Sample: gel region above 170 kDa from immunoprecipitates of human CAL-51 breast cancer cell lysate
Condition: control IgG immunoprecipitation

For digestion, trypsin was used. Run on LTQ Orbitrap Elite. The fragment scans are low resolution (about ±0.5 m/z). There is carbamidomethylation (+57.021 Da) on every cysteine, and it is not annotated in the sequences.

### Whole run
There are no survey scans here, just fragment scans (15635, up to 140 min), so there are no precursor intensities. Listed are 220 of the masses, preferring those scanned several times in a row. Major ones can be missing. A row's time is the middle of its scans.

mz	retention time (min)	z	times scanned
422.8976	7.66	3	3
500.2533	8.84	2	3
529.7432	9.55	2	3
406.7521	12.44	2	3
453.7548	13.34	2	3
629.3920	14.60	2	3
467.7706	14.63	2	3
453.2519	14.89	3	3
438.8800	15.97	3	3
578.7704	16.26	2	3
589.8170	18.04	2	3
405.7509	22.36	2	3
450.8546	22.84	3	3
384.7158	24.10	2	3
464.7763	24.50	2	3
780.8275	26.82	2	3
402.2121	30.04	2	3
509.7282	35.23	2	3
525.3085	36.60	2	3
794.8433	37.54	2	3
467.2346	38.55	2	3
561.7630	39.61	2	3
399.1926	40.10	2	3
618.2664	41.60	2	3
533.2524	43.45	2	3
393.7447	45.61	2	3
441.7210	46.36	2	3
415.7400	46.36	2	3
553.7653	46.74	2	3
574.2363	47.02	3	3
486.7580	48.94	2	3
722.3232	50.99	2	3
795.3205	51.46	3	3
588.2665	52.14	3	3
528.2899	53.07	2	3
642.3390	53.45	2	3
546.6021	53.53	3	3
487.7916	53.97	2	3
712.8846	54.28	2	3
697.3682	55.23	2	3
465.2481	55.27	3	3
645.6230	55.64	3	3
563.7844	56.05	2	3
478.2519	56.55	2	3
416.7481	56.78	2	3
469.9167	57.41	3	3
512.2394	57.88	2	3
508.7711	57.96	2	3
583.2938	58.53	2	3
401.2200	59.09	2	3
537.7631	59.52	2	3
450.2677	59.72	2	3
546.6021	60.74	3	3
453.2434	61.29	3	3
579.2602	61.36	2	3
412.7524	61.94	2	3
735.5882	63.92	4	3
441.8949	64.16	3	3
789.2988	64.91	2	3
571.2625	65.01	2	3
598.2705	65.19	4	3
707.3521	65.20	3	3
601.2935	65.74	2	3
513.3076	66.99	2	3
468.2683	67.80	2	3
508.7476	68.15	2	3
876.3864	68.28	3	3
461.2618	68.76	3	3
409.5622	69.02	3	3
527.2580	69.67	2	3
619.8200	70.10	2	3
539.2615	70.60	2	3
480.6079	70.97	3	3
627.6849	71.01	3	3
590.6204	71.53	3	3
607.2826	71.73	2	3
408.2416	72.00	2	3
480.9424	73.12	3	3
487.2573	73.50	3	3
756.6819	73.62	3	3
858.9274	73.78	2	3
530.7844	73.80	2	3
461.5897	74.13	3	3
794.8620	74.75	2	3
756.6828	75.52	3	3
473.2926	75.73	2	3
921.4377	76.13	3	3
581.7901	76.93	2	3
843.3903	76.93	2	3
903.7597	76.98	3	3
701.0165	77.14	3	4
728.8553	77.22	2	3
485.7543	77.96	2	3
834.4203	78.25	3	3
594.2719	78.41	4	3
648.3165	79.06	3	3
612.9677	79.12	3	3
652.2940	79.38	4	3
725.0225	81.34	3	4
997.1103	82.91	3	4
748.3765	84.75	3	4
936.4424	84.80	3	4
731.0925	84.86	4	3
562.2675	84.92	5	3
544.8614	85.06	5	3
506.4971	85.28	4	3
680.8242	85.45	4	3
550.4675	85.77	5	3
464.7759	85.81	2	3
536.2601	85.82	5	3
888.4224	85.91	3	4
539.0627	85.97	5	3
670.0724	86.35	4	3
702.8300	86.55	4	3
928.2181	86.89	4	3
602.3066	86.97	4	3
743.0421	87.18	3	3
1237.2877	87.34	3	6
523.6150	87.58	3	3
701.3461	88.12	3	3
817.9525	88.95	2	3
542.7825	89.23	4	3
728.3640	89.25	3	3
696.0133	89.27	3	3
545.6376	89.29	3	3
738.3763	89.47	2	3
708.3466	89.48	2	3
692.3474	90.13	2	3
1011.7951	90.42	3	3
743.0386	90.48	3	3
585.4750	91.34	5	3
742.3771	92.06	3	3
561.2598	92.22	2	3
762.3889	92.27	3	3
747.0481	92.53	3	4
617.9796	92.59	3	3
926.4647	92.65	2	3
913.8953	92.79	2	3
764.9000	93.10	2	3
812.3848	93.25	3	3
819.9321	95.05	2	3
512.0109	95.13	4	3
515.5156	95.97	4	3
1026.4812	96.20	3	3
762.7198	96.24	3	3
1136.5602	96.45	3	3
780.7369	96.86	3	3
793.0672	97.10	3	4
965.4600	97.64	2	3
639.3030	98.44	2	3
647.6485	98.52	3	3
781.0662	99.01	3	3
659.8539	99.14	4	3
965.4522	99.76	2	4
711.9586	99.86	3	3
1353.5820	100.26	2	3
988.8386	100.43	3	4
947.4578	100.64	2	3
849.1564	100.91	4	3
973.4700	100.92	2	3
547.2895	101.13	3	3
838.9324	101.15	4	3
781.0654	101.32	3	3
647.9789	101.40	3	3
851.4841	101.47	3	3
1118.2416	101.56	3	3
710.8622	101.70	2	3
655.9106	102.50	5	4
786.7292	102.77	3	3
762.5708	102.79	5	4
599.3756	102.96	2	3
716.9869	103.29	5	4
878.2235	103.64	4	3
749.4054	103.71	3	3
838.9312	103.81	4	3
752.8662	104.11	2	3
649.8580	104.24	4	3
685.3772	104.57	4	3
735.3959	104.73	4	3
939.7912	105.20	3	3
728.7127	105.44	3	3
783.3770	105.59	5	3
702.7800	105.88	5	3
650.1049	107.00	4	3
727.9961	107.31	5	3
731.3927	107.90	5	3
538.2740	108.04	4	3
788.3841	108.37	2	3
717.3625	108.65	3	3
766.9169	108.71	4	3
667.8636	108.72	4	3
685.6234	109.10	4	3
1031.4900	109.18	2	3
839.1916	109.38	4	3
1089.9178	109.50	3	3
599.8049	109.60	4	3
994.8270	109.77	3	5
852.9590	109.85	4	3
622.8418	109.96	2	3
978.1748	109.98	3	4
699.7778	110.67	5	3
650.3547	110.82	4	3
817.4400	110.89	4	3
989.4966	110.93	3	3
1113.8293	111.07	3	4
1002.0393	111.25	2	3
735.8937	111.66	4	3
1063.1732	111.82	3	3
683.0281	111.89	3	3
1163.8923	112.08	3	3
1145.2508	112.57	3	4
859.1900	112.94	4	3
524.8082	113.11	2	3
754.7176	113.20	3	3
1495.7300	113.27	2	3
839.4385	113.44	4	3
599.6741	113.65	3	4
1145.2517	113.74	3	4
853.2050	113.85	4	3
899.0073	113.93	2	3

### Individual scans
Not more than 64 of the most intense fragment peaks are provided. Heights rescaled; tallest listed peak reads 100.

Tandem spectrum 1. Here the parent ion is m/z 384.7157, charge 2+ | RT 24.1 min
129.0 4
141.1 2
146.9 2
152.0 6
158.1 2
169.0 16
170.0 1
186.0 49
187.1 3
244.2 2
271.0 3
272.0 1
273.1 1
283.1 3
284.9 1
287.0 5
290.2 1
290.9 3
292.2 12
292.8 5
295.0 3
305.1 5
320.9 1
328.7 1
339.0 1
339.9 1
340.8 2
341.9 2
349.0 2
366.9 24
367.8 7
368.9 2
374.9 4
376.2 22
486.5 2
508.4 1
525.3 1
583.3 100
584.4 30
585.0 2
Sequence: GQPLEPK (85%)
Assignments: 583.3 is y5; 186.0 is b2; 584.4 is y5 iso1; 169.0 is b2-NH3; 292.2 is y5++; 283.1 is b3; 244.2 is y2

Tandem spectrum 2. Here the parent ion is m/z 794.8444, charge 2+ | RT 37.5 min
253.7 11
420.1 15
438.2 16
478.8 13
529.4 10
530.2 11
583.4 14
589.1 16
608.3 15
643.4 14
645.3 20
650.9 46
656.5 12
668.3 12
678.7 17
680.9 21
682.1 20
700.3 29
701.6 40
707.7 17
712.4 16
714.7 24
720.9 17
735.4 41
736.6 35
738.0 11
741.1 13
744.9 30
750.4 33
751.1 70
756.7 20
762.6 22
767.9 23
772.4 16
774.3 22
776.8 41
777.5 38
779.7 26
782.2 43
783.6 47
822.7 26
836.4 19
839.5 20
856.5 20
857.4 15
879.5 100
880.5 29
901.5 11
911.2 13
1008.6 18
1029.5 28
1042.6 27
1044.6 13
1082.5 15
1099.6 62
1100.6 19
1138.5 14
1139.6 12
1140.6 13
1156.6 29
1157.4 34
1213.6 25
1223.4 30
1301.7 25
Sequence: GGSSSGGGYGSGGGGSSSVK (99%)
Source protein: Keratin, type II cytoskeletal 2 epidermal (KRT2, P35908) (or a close relative), a common contaminant
Assignments: 879.5 is y11; 1099.6 is y13; 650.9 is y16++; 735.4 is y9; 880.5 is y11 iso1; 1156.6 is y14; 1042.6 is y12; 1213.6 is y15; 1100.6 is y13 iso1; 836.4 is b11-H2O; 1082.5 is b15; 1138.5 is y14-H2O; 738.0 is y18++; 529.4 is b8-H2O

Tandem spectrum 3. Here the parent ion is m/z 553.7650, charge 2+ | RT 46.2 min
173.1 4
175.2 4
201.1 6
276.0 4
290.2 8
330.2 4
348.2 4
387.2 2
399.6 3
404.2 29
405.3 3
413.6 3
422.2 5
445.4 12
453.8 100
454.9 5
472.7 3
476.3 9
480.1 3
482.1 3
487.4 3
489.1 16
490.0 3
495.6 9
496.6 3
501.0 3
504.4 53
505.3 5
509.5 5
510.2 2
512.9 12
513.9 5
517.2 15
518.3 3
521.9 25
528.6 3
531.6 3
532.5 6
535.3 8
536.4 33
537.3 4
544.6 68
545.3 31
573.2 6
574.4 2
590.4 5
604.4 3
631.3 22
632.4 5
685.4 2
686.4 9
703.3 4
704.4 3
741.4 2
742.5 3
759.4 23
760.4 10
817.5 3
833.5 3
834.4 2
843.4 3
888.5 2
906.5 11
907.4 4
Sequence: VTM(+15.99)QNLNDR (99%)
Source protein: Keratin, type I cytoskeletal 10 (KRT10, P13645) (or a close relative), a common contaminant
Assignments: 453.8 is y7++; 544.6 is precursor-H2O++; 504.4 is y8++; 404.2 is y3; 759.4 is y6; 631.3 is y5; 517.2 is y4; 906.5 is y7; 760.4 is y6 iso1; 686.4 is b6-NH3; 476.3 is b4; 290.2 is y2; 201.1 is b2; 573.2 is b5-NH3; 632.4 is y5 iso1; 590.4 is b5; 907.4 is y7 iso1; 348.2 is b3; 173.1 is a2; 330.2 is b3-H2O; 175.2 is y1; 817.5 is b7; 405.3 is y3 iso1; 518.3 is y4 iso1; 574.4 is b5-NH3 iso1; 387.2 is y3-NH3; 888.5 is y7-H2O; 685.4 is b6-H2O; 741.4 is y6-H2O

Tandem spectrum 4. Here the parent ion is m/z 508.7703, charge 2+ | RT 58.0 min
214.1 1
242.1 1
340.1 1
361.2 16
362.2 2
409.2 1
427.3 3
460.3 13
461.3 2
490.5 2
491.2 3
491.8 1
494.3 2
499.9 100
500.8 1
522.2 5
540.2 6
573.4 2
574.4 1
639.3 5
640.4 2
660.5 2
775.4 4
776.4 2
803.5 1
Sequence: QLDSIVGER (99%)
Source protein: Keratin, type II cytoskeletal 5 (KRT5, P13647) (or a close relative), a common contaminant
Assignments: 499.9 is precursor-H2O++; 361.2 is y3; 460.3 is y4; 540.2 is b5-NH3; 639.3 is b6-NH3; 775.4 is y7; 427.3 is b4-NH3; 362.2 is y3 iso1; 461.3 is y4 iso1; 776.4 is y7 iso1; 660.5 is y6; 640.4 is b6-NH3 iso1; 242.1 is b2; 340.1 is b3-NH3

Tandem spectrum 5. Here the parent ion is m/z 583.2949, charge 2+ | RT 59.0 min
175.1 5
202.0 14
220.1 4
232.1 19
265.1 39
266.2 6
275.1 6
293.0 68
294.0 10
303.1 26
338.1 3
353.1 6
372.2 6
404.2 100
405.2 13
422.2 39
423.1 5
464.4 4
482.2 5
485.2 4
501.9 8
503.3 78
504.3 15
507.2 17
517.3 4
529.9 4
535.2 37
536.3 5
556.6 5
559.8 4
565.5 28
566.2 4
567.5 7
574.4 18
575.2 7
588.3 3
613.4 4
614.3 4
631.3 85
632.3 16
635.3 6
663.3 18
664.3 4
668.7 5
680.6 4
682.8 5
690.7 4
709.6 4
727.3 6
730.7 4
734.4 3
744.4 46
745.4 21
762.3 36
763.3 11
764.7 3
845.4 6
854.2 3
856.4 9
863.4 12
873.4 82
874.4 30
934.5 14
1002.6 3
Sequence: YEELQVTAGR (99%)
Source protein: Keratin, type II cytoskeletal 6A (KRT6A, P02538) (or a close relative), a common contaminant
Assignments: 404.2 is y4; 631.3 is y6; 873.4 is y8; 503.3 is y5; 293.0 is b2; 744.4 is y7; 265.1 is a2; 422.2 is b3; 535.2 is b4; 762.3 is b6; 874.4 is y8 iso1; 303.1 is y3; 745.4 is y7 iso1; 232.1 is y2; 574.4 is precursor-H2O++; 663.3 is b5; 507.2 is a4; 632.3 is y6 iso1; 504.3 is y5 iso1; 934.5 is b8; 405.2 is y4 iso1; 863.4 is b7; 763.3 is b6 iso1; 856.4 is y8-NH3; 501.9 is y9++; 275.1 is b2-H2O; 727.3 is y7-NH3; 845.4 is b7-H2O; 536.3 is b4 iso1; 423.1 is b3 iso1; 175.1 is y1; 517.3 is b4-H2O; 614.3 is y6-NH3; 613.4 is y6-H2O; 485.2 is y5-H2O; 664.3 is b5 iso1; 734.4 is a6; 1002.6 is y9

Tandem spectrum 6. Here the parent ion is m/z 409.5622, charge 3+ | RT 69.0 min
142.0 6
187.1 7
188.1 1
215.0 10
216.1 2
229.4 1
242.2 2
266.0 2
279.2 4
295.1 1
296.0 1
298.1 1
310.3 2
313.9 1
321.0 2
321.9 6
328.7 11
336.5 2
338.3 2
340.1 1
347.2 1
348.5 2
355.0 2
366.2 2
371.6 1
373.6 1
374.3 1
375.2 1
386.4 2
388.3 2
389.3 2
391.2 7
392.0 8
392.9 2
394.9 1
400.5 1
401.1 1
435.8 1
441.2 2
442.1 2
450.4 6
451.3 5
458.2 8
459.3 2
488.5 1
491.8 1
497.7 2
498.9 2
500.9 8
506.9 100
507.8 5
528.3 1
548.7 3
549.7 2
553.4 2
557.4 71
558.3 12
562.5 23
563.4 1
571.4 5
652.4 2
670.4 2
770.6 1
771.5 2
Sequence: ITLQDVVSHSK (99%)
Source protein: Ras GTPase-activating-like protein IQGAP1 (IQGAP1, P46940)
Assignments: 506.9 is y9++; 557.4 is y5 or y10++; 328.7 is y6++; 215.0 is b2; 458.2 is y4; 187.1 is a2; 450.4 is y8++; 571.4 is b5; 279.2 is y5++; 771.5 is y7; 310.3 is b3-H2O; 459.3 is y4 iso1; 670.4 is b6; 386.4 is y7++

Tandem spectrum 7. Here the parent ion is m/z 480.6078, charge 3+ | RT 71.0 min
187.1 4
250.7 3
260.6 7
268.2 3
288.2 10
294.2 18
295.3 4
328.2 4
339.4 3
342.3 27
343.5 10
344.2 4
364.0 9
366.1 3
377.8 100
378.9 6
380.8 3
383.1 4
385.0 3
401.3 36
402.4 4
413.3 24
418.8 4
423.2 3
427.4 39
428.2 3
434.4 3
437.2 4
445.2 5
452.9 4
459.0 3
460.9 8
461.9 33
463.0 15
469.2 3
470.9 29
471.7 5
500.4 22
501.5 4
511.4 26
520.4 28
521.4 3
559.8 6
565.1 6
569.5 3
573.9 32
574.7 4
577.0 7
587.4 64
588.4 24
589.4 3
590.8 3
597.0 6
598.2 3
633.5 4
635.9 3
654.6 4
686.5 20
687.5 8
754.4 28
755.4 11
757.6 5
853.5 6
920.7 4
Sequence: RHPEYAVSVLLR (99%)
Source protein: Albumin (ALB, P02769, Bos taurus), a common contaminant
Assignments: 377.8 is b6++; 587.4 is y5; 427.4 is b7++; 401.3 is y3; 461.9 is b8-H2O++; 573.9 is y10++; 470.9 is b8++; 754.4 is b6; 520.4 is b9++ or b4; 342.3 is b5++; 511.4 is b9-H2O++; 588.4 is y5 iso1; 500.4 is y4; 686.5 is y6; 294.2 is b2; 755.4 is b6 iso1; 343.5 is y6++; 288.2 is y2; 687.5 is y6 iso1; 460.9 is y8++; 577.0 is b10++; 853.5 is b7; 757.6 is y7; 920.7 is y8; 402.4 is y3 iso1; 501.5 is y4 iso1; 569.5 is y5-H2O

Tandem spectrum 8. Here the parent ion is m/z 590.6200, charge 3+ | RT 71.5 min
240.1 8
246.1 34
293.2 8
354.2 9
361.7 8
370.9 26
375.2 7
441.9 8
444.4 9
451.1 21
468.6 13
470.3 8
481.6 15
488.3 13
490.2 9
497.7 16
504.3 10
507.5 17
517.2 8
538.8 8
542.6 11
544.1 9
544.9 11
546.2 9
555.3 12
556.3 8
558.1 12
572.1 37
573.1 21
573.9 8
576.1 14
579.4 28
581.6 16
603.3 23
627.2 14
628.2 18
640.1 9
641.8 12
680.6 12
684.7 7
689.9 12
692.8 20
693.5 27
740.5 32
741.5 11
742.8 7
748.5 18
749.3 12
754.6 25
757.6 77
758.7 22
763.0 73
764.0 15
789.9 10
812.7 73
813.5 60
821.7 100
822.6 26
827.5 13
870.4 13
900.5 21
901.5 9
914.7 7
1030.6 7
Sequence: KQELEEICHDLEAR (99%)
Source protein: Myosin-9 (MYH9, P35579)
Assignments: 821.7 is y13++; 757.6 is y12++; 763.0 is b12++; 572.1 is y9++; 246.1 is y2; 740.5 is y6; 603.3 is y5; 900.5 is y7; 451.1 is y7++; 692.8 is y11++; 870.4 is b7; 488.3 is y4; 641.8 is b10++; 741.5 is y6 iso1; 901.5 is y7 iso1; 470.3 is y4-H2O; 240.1 is b2-NH3; 375.2 is y3; 1030.6 is b8

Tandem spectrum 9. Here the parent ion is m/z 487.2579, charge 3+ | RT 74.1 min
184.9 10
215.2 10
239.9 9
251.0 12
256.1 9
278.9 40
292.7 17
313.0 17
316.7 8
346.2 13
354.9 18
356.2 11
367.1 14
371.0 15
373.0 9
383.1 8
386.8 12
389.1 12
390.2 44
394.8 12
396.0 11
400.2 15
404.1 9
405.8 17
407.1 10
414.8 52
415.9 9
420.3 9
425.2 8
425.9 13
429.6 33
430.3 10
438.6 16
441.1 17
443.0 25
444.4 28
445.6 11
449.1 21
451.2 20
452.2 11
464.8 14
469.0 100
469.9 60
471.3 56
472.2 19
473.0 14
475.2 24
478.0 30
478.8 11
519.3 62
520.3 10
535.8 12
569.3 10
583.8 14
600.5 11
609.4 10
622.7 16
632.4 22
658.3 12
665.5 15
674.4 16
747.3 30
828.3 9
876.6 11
Sequence: LGKDAVEDLESVGK (90%)
Source protein: Dermcidin (DCD, P81605), a common contaminant
Assignments: 519.3 is y5; 471.3 is b9++; 414.8 is b8++; 390.2 is y4; 747.3 is y7; 632.4 is y6; 292.7 is b6++; 438.6 is y8++; 535.8 is b10++; 520.3 is y5 iso1; 828.3 is b8

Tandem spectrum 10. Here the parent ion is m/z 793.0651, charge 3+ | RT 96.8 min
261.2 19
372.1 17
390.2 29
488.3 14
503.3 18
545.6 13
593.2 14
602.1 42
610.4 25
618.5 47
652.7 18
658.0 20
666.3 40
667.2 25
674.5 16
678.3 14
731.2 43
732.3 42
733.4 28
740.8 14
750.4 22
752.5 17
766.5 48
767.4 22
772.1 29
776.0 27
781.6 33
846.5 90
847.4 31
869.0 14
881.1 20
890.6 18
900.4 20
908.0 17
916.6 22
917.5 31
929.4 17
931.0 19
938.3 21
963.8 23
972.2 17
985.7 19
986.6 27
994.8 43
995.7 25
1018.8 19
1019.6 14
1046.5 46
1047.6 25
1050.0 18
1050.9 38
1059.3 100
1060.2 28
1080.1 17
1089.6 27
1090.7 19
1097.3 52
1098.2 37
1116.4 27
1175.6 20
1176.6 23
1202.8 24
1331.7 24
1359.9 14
Sequence: LASYLDKVQALEEANNDLENK (99%)
Source protein: Keratin, type I cytoskeletal 9 (KRT9, P35527) (or a close relative), a common contaminant
Assignments: 1059.3 is b19++; 846.5 is y7; 1097.3 is y19++; 766.5 is b14++; 618.5 is y5; 1046.5 is y9; 994.8 is b18++; 731.2 is b13++; 602.1 is b11++; 666.3 is b12++; 847.4 is y7 iso1; 917.5 is y8; 390.2 is y3; 1089.6 is b10; 1116.4 is b20++; 1047.6 is y9 iso1; 1331.7 is b12; 1202.8 is b11; 938.3 is b17++; 900.4 is y8-NH3; 1175.6 is y10; 1090.7 is b10 iso1; 261.2 is y2; 985.7 is b18-H2O++; 890.6 is b8; 503.3 is y4; 972.2 is y17++; 545.6 is b10++

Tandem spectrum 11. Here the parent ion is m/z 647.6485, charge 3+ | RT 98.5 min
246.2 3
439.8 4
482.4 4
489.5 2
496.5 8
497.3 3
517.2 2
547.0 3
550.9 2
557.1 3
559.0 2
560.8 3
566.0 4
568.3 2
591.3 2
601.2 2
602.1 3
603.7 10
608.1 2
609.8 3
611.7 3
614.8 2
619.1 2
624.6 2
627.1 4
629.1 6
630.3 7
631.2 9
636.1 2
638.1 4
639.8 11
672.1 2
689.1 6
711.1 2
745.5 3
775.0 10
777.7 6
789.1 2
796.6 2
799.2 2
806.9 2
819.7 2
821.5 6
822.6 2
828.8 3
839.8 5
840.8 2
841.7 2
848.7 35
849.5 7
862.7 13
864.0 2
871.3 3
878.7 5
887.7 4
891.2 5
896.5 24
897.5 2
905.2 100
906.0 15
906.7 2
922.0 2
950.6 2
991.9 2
Sequence: LGEHNIDVLEGNEQFIN (99%)
Source protein: Trypsin (P00761, Sus scrofa), a common contaminant
Assignments: 905.2 is b16++; 848.7 is b15++; 775.0 is b14++; 496.5 is b9++; 439.8 is b8++; 560.8 is b10++; 246.2 is y2; 950.6 is y8

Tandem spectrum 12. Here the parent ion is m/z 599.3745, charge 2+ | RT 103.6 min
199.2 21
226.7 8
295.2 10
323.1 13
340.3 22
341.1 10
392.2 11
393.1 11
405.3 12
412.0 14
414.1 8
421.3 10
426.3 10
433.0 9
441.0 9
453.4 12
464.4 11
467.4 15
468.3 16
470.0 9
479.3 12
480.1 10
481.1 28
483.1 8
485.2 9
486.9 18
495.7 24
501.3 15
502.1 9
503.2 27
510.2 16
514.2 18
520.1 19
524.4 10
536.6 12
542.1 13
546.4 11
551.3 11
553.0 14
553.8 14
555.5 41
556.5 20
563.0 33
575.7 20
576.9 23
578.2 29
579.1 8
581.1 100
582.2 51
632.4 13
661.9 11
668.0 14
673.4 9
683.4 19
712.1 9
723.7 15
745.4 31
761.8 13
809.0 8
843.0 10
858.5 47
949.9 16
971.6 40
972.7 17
Sequence: IIIILENLEK (99%)
Source protein: Cortactin-binding protein 2 (CTTNBP2, Q8WZ74)
Assignments: 858.5 is y7; 971.6 is y8; 745.4 is y6; 340.3 is b3; 199.2 is a2; 972.7 is y8 iso1; 632.4 is y5; 453.4 is b4

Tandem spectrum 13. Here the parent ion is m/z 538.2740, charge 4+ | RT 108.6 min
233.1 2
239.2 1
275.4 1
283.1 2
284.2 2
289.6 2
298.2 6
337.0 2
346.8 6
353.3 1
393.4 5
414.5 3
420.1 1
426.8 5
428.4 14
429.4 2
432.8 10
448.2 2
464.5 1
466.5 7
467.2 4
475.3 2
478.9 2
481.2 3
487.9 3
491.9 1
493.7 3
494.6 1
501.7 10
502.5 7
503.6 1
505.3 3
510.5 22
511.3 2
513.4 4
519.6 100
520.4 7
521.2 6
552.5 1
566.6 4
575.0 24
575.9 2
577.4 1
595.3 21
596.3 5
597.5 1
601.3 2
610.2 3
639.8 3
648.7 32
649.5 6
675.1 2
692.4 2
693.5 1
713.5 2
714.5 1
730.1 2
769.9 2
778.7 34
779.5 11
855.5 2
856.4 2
Sequence: THNLEPYFESFINNLRR (99%)
Source protein: Keratin, type II cytoskeletal 1 (KRT1, P04264) (or a close relative), a common contaminant
Assignments: 519.6 is y12+++; 778.7 is y12++; 648.7 is y10++; 575.0 is y9++; 510.5 is y8++; 595.3 is b5; 428.4 is b7++; 432.8 is y10+++; 346.8 is b6++; 298.2 is b5++; 596.3 is b5 iso1; 393.4 is y6++; 855.5 is b7; 730.1 is y11++

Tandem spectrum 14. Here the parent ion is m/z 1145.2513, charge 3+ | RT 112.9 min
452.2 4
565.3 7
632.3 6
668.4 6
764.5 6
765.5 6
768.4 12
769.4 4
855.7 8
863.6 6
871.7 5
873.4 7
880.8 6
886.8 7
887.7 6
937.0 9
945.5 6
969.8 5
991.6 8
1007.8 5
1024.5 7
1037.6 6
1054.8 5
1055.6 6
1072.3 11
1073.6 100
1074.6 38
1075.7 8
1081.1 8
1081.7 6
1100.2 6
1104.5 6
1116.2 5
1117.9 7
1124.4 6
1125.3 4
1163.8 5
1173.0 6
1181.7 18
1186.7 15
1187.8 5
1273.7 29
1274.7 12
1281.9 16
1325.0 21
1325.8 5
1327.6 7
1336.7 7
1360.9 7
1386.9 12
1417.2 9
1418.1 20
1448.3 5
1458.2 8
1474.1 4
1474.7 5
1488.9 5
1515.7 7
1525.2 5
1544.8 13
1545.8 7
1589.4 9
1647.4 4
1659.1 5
Sequence: EQETINASPIQQGGHSVISAISLPLVDQDGTTK (90%)
Source protein: Zinc finger E-box-binding homeobox 1 (ZEB1, P37275)
Assignments: 1073.6 is y10; 1074.6 is y10 iso1; 1273.7 is y12; 1325.0 is y26++; 1186.7 is y11; 1544.8 is y15; 1274.7 is y12 iso1; 768.4 is b7-H2O; 1386.9 is y13; 1072.3 is b21-H2O++; 1417.2 is y28++; 1081.1 is b21++; 1545.8 is y15 iso1; 1024.5 is b20++; 873.4 is b8; 632.3 is y6-NH3; 863.6 is y8; 764.5 is y7; 1448.3 is b28-H2O++; 1187.8 is y11 iso1

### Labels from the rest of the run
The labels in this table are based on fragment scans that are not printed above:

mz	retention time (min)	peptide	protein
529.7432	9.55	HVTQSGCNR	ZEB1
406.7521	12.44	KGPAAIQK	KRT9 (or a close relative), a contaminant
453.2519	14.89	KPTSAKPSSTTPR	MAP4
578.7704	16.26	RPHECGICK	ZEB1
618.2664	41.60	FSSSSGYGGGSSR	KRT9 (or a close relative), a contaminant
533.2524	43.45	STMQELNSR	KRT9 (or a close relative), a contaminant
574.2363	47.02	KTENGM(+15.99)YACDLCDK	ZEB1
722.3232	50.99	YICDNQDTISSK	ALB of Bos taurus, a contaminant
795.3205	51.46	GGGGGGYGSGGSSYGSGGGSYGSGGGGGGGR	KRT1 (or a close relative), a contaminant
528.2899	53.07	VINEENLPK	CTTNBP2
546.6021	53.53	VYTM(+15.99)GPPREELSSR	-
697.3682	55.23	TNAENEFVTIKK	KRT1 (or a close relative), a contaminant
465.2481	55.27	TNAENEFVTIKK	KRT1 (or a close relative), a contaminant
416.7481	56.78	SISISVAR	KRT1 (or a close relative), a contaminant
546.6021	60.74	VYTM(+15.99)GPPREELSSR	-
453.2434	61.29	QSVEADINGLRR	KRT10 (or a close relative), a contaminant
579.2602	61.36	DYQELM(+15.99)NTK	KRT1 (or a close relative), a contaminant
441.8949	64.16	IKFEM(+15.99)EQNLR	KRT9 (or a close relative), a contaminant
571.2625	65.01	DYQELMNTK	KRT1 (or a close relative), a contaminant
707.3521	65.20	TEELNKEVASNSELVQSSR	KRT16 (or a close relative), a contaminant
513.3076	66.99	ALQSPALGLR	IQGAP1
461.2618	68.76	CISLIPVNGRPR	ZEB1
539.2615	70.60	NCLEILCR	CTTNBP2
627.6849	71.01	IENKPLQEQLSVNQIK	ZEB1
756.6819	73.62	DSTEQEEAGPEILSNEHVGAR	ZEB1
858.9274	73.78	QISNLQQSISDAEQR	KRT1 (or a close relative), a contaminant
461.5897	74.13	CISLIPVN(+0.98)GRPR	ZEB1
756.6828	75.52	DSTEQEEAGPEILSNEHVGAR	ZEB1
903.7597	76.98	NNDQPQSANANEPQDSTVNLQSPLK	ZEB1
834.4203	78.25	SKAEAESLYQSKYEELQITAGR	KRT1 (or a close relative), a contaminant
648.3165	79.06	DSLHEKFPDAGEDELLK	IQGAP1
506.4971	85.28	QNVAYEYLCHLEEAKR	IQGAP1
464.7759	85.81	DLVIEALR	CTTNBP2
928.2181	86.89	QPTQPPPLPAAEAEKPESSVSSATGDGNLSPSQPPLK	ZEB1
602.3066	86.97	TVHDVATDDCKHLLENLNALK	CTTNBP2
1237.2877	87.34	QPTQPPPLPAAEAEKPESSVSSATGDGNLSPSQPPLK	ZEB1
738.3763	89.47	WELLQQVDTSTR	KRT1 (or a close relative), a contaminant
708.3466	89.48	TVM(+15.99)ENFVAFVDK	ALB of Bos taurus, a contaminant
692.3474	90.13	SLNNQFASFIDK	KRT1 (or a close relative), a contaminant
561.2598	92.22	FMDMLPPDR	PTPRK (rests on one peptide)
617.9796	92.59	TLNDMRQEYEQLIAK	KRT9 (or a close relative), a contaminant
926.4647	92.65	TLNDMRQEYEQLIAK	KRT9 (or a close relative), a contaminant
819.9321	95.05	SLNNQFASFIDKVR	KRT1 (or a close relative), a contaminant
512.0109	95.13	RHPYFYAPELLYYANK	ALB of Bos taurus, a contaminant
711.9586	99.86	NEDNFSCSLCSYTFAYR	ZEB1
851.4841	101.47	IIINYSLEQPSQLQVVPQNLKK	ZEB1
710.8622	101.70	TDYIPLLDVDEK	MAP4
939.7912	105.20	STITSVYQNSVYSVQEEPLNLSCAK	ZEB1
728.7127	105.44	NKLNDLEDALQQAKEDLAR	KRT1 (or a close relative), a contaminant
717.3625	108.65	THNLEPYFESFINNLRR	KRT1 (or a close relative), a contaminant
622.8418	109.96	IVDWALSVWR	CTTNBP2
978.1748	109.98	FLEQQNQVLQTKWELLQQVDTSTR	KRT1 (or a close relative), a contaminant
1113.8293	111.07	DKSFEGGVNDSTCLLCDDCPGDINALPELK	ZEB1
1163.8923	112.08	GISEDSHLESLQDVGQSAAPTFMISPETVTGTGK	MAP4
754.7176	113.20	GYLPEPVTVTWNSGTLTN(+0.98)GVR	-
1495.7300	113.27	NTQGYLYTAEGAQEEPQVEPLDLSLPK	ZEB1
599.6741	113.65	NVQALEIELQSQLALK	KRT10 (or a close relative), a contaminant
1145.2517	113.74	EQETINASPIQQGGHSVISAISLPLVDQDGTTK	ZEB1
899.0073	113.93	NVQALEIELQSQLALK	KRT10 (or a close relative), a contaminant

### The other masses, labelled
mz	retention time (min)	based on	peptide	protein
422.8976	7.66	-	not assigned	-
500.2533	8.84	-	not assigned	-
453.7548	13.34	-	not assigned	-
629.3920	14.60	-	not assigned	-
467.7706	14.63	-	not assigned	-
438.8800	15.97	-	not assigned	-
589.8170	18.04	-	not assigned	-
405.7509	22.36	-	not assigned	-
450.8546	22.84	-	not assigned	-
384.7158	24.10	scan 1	GQPLEPK	-
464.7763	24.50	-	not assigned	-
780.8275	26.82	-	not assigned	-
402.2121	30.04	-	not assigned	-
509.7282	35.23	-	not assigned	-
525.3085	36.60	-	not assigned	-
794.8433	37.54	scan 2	GGSSSGGGYGSGGGGSSSVK	KRT2 (or a close relative), a contaminant
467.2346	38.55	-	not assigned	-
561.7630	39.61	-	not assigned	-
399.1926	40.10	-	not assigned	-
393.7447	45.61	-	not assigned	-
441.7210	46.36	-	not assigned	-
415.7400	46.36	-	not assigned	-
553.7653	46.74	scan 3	VTM(+15.99)QNLNDR	KRT10 (or a close relative), a contaminant
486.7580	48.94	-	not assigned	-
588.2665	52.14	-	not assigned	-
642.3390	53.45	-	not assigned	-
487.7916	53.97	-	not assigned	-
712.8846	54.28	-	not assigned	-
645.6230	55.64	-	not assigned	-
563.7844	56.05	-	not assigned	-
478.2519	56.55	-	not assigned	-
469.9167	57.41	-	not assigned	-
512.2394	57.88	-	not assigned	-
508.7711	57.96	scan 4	QLDSIVGER	KRT5 (or a close relative), a contaminant
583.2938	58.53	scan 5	YEELQVTAGR	KRT6A (or a close relative), a contaminant
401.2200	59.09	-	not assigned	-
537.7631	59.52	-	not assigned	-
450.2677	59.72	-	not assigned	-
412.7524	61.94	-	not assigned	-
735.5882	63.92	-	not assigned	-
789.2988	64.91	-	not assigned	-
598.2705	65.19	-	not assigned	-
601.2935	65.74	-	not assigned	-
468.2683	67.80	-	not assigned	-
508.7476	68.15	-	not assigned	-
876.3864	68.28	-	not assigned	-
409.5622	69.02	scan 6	ITLQDVVSHSK	IQGAP1
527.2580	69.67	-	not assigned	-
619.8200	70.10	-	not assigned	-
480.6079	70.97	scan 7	RHPEYAVSVLLR	ALB of Bos taurus, a contaminant
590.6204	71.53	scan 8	KQELEEICHDLEAR	MYH9
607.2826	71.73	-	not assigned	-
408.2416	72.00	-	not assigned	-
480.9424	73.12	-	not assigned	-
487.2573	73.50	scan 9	LGKDAVEDLESVGK	DCD, a contaminant
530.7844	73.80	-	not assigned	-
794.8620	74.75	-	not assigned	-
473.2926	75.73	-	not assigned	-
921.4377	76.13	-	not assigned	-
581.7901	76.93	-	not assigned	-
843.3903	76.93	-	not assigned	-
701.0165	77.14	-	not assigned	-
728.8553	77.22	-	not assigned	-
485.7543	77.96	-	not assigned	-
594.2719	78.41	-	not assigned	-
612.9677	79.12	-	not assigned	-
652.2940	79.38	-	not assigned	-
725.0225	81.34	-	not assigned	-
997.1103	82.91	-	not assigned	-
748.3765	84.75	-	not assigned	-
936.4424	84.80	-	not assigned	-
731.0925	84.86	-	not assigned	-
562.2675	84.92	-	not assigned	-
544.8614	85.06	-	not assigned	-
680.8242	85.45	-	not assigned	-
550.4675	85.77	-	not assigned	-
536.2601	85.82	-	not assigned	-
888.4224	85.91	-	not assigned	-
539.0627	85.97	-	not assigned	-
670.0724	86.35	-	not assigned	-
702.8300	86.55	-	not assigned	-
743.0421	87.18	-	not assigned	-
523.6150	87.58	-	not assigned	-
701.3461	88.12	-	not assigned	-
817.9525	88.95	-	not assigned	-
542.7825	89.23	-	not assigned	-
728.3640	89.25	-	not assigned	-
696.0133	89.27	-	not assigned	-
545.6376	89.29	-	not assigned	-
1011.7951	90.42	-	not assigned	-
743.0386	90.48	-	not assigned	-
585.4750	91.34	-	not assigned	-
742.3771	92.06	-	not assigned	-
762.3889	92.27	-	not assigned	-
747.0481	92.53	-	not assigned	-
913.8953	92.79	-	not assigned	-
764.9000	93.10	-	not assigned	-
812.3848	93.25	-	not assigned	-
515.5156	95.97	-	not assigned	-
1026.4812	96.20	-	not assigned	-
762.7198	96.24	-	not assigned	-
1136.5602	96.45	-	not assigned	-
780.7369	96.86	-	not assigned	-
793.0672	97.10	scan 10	LASYLDKVQALEEANNDLENK	KRT9 (or a close relative), a contaminant
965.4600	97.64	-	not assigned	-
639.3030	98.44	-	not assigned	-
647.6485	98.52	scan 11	LGEHNIDVLEGNEQFIN	Trypsin (P00761) of Sus scrofa, a contaminant
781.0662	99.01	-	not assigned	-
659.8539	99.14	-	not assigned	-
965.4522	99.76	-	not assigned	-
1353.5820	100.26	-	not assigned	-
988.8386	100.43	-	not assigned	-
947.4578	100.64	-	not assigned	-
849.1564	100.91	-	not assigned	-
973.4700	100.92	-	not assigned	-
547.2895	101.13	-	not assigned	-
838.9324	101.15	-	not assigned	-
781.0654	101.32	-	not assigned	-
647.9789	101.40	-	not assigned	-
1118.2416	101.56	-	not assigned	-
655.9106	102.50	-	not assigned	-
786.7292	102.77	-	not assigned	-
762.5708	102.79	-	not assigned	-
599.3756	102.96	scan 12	IIIILENLEK	CTTNBP2
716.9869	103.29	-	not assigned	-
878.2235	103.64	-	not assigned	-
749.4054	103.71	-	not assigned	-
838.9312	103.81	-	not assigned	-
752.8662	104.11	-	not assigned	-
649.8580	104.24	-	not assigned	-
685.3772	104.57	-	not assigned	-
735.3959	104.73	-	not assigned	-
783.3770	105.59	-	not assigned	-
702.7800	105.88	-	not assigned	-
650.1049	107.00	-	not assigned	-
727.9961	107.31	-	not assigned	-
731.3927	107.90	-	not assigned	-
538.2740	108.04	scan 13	THNLEPYFESFINNLRR	KRT1 (or a close relative), a contaminant
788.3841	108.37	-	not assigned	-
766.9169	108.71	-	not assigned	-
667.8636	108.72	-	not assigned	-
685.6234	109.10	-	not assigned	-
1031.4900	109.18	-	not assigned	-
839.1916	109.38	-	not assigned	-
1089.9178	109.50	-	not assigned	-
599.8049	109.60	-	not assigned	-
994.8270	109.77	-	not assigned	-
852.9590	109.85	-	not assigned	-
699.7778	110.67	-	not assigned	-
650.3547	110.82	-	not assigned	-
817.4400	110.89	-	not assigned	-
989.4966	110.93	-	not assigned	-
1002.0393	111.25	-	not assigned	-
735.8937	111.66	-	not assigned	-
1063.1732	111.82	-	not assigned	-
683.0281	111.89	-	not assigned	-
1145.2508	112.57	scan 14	EQETINASPIQQGGHSVISAISLPLVDQDGTTK	ZEB1
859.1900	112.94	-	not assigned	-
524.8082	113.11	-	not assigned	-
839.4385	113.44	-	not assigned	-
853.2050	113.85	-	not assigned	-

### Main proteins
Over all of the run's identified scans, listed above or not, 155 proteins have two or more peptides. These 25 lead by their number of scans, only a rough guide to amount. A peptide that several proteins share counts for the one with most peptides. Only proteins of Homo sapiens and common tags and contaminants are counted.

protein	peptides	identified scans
Zinc finger E-box-binding homeobox 1 (ZEB1, P37275)	51	253
Keratin, type II cytoskeletal 1 (KRT1, P04264), a common contaminant	52	224
Keratin, type I cytoskeletal 9 (KRT9, P35527), a common contaminant	34	156
Keratin, type I cytoskeletal 10 (KRT10, P13645), a common contaminant	31	108
Trypsin (P00761, Sus scrofa), a common contaminant	16	105
Cortactin-binding protein 2 (CTTNBP2, Q8WZ74)	57	103
Ras GTPase-activating-like protein IQGAP1 (IQGAP1, P46940)	58	92
Keratin, type II cytoskeletal 2 epidermal (KRT2, P35908), a common contaminant	34	73
Filamin-A (FLNA, P21333)	53	72
Myosin-9 (MYH9, P35579)	53	69
Albumin (ALB, P02769, Bos taurus), a common contaminant	32	59
Talin-1 (TLN1, Q9Y490)	34	48
Microtubule-associated protein 4 (MAP4, P27816)	27	40
Filamin-B (FLNB, O75369)	33	39
Laminin subunit gamma-1 (LAMC1, P11047)	28	37
Fatty acid synthase (FASN, P49327)	30	36
Keratin, type I cytoskeletal 16 (KRT16, P08779), a common contaminant	17	34
Neuroblast differentiation-associated protein AHNAK (AHNAK, Q09666)	30	33
Nuclear pore complex protein Nup205 (NUP205, Q92621)	25	32
C-Jun-amino-terminal kinase-interacting protein 4 (SPAG9, O60271)	24	30
Ribosome-binding protein 1 (RRBP1, Q9P2E9)	21	29
DNA-dependent protein kinase catalytic subunit (PRKDC, P78527)	27	28
DNA (cytosine-5)-methyltransferase 1 (DNMT1, P26358)	23	28
Myosin-10 (MYH10, P35580)	24	27
Keratin, type II cytoskeletal 5 (KRT5, P13647), a common contaminant	19	25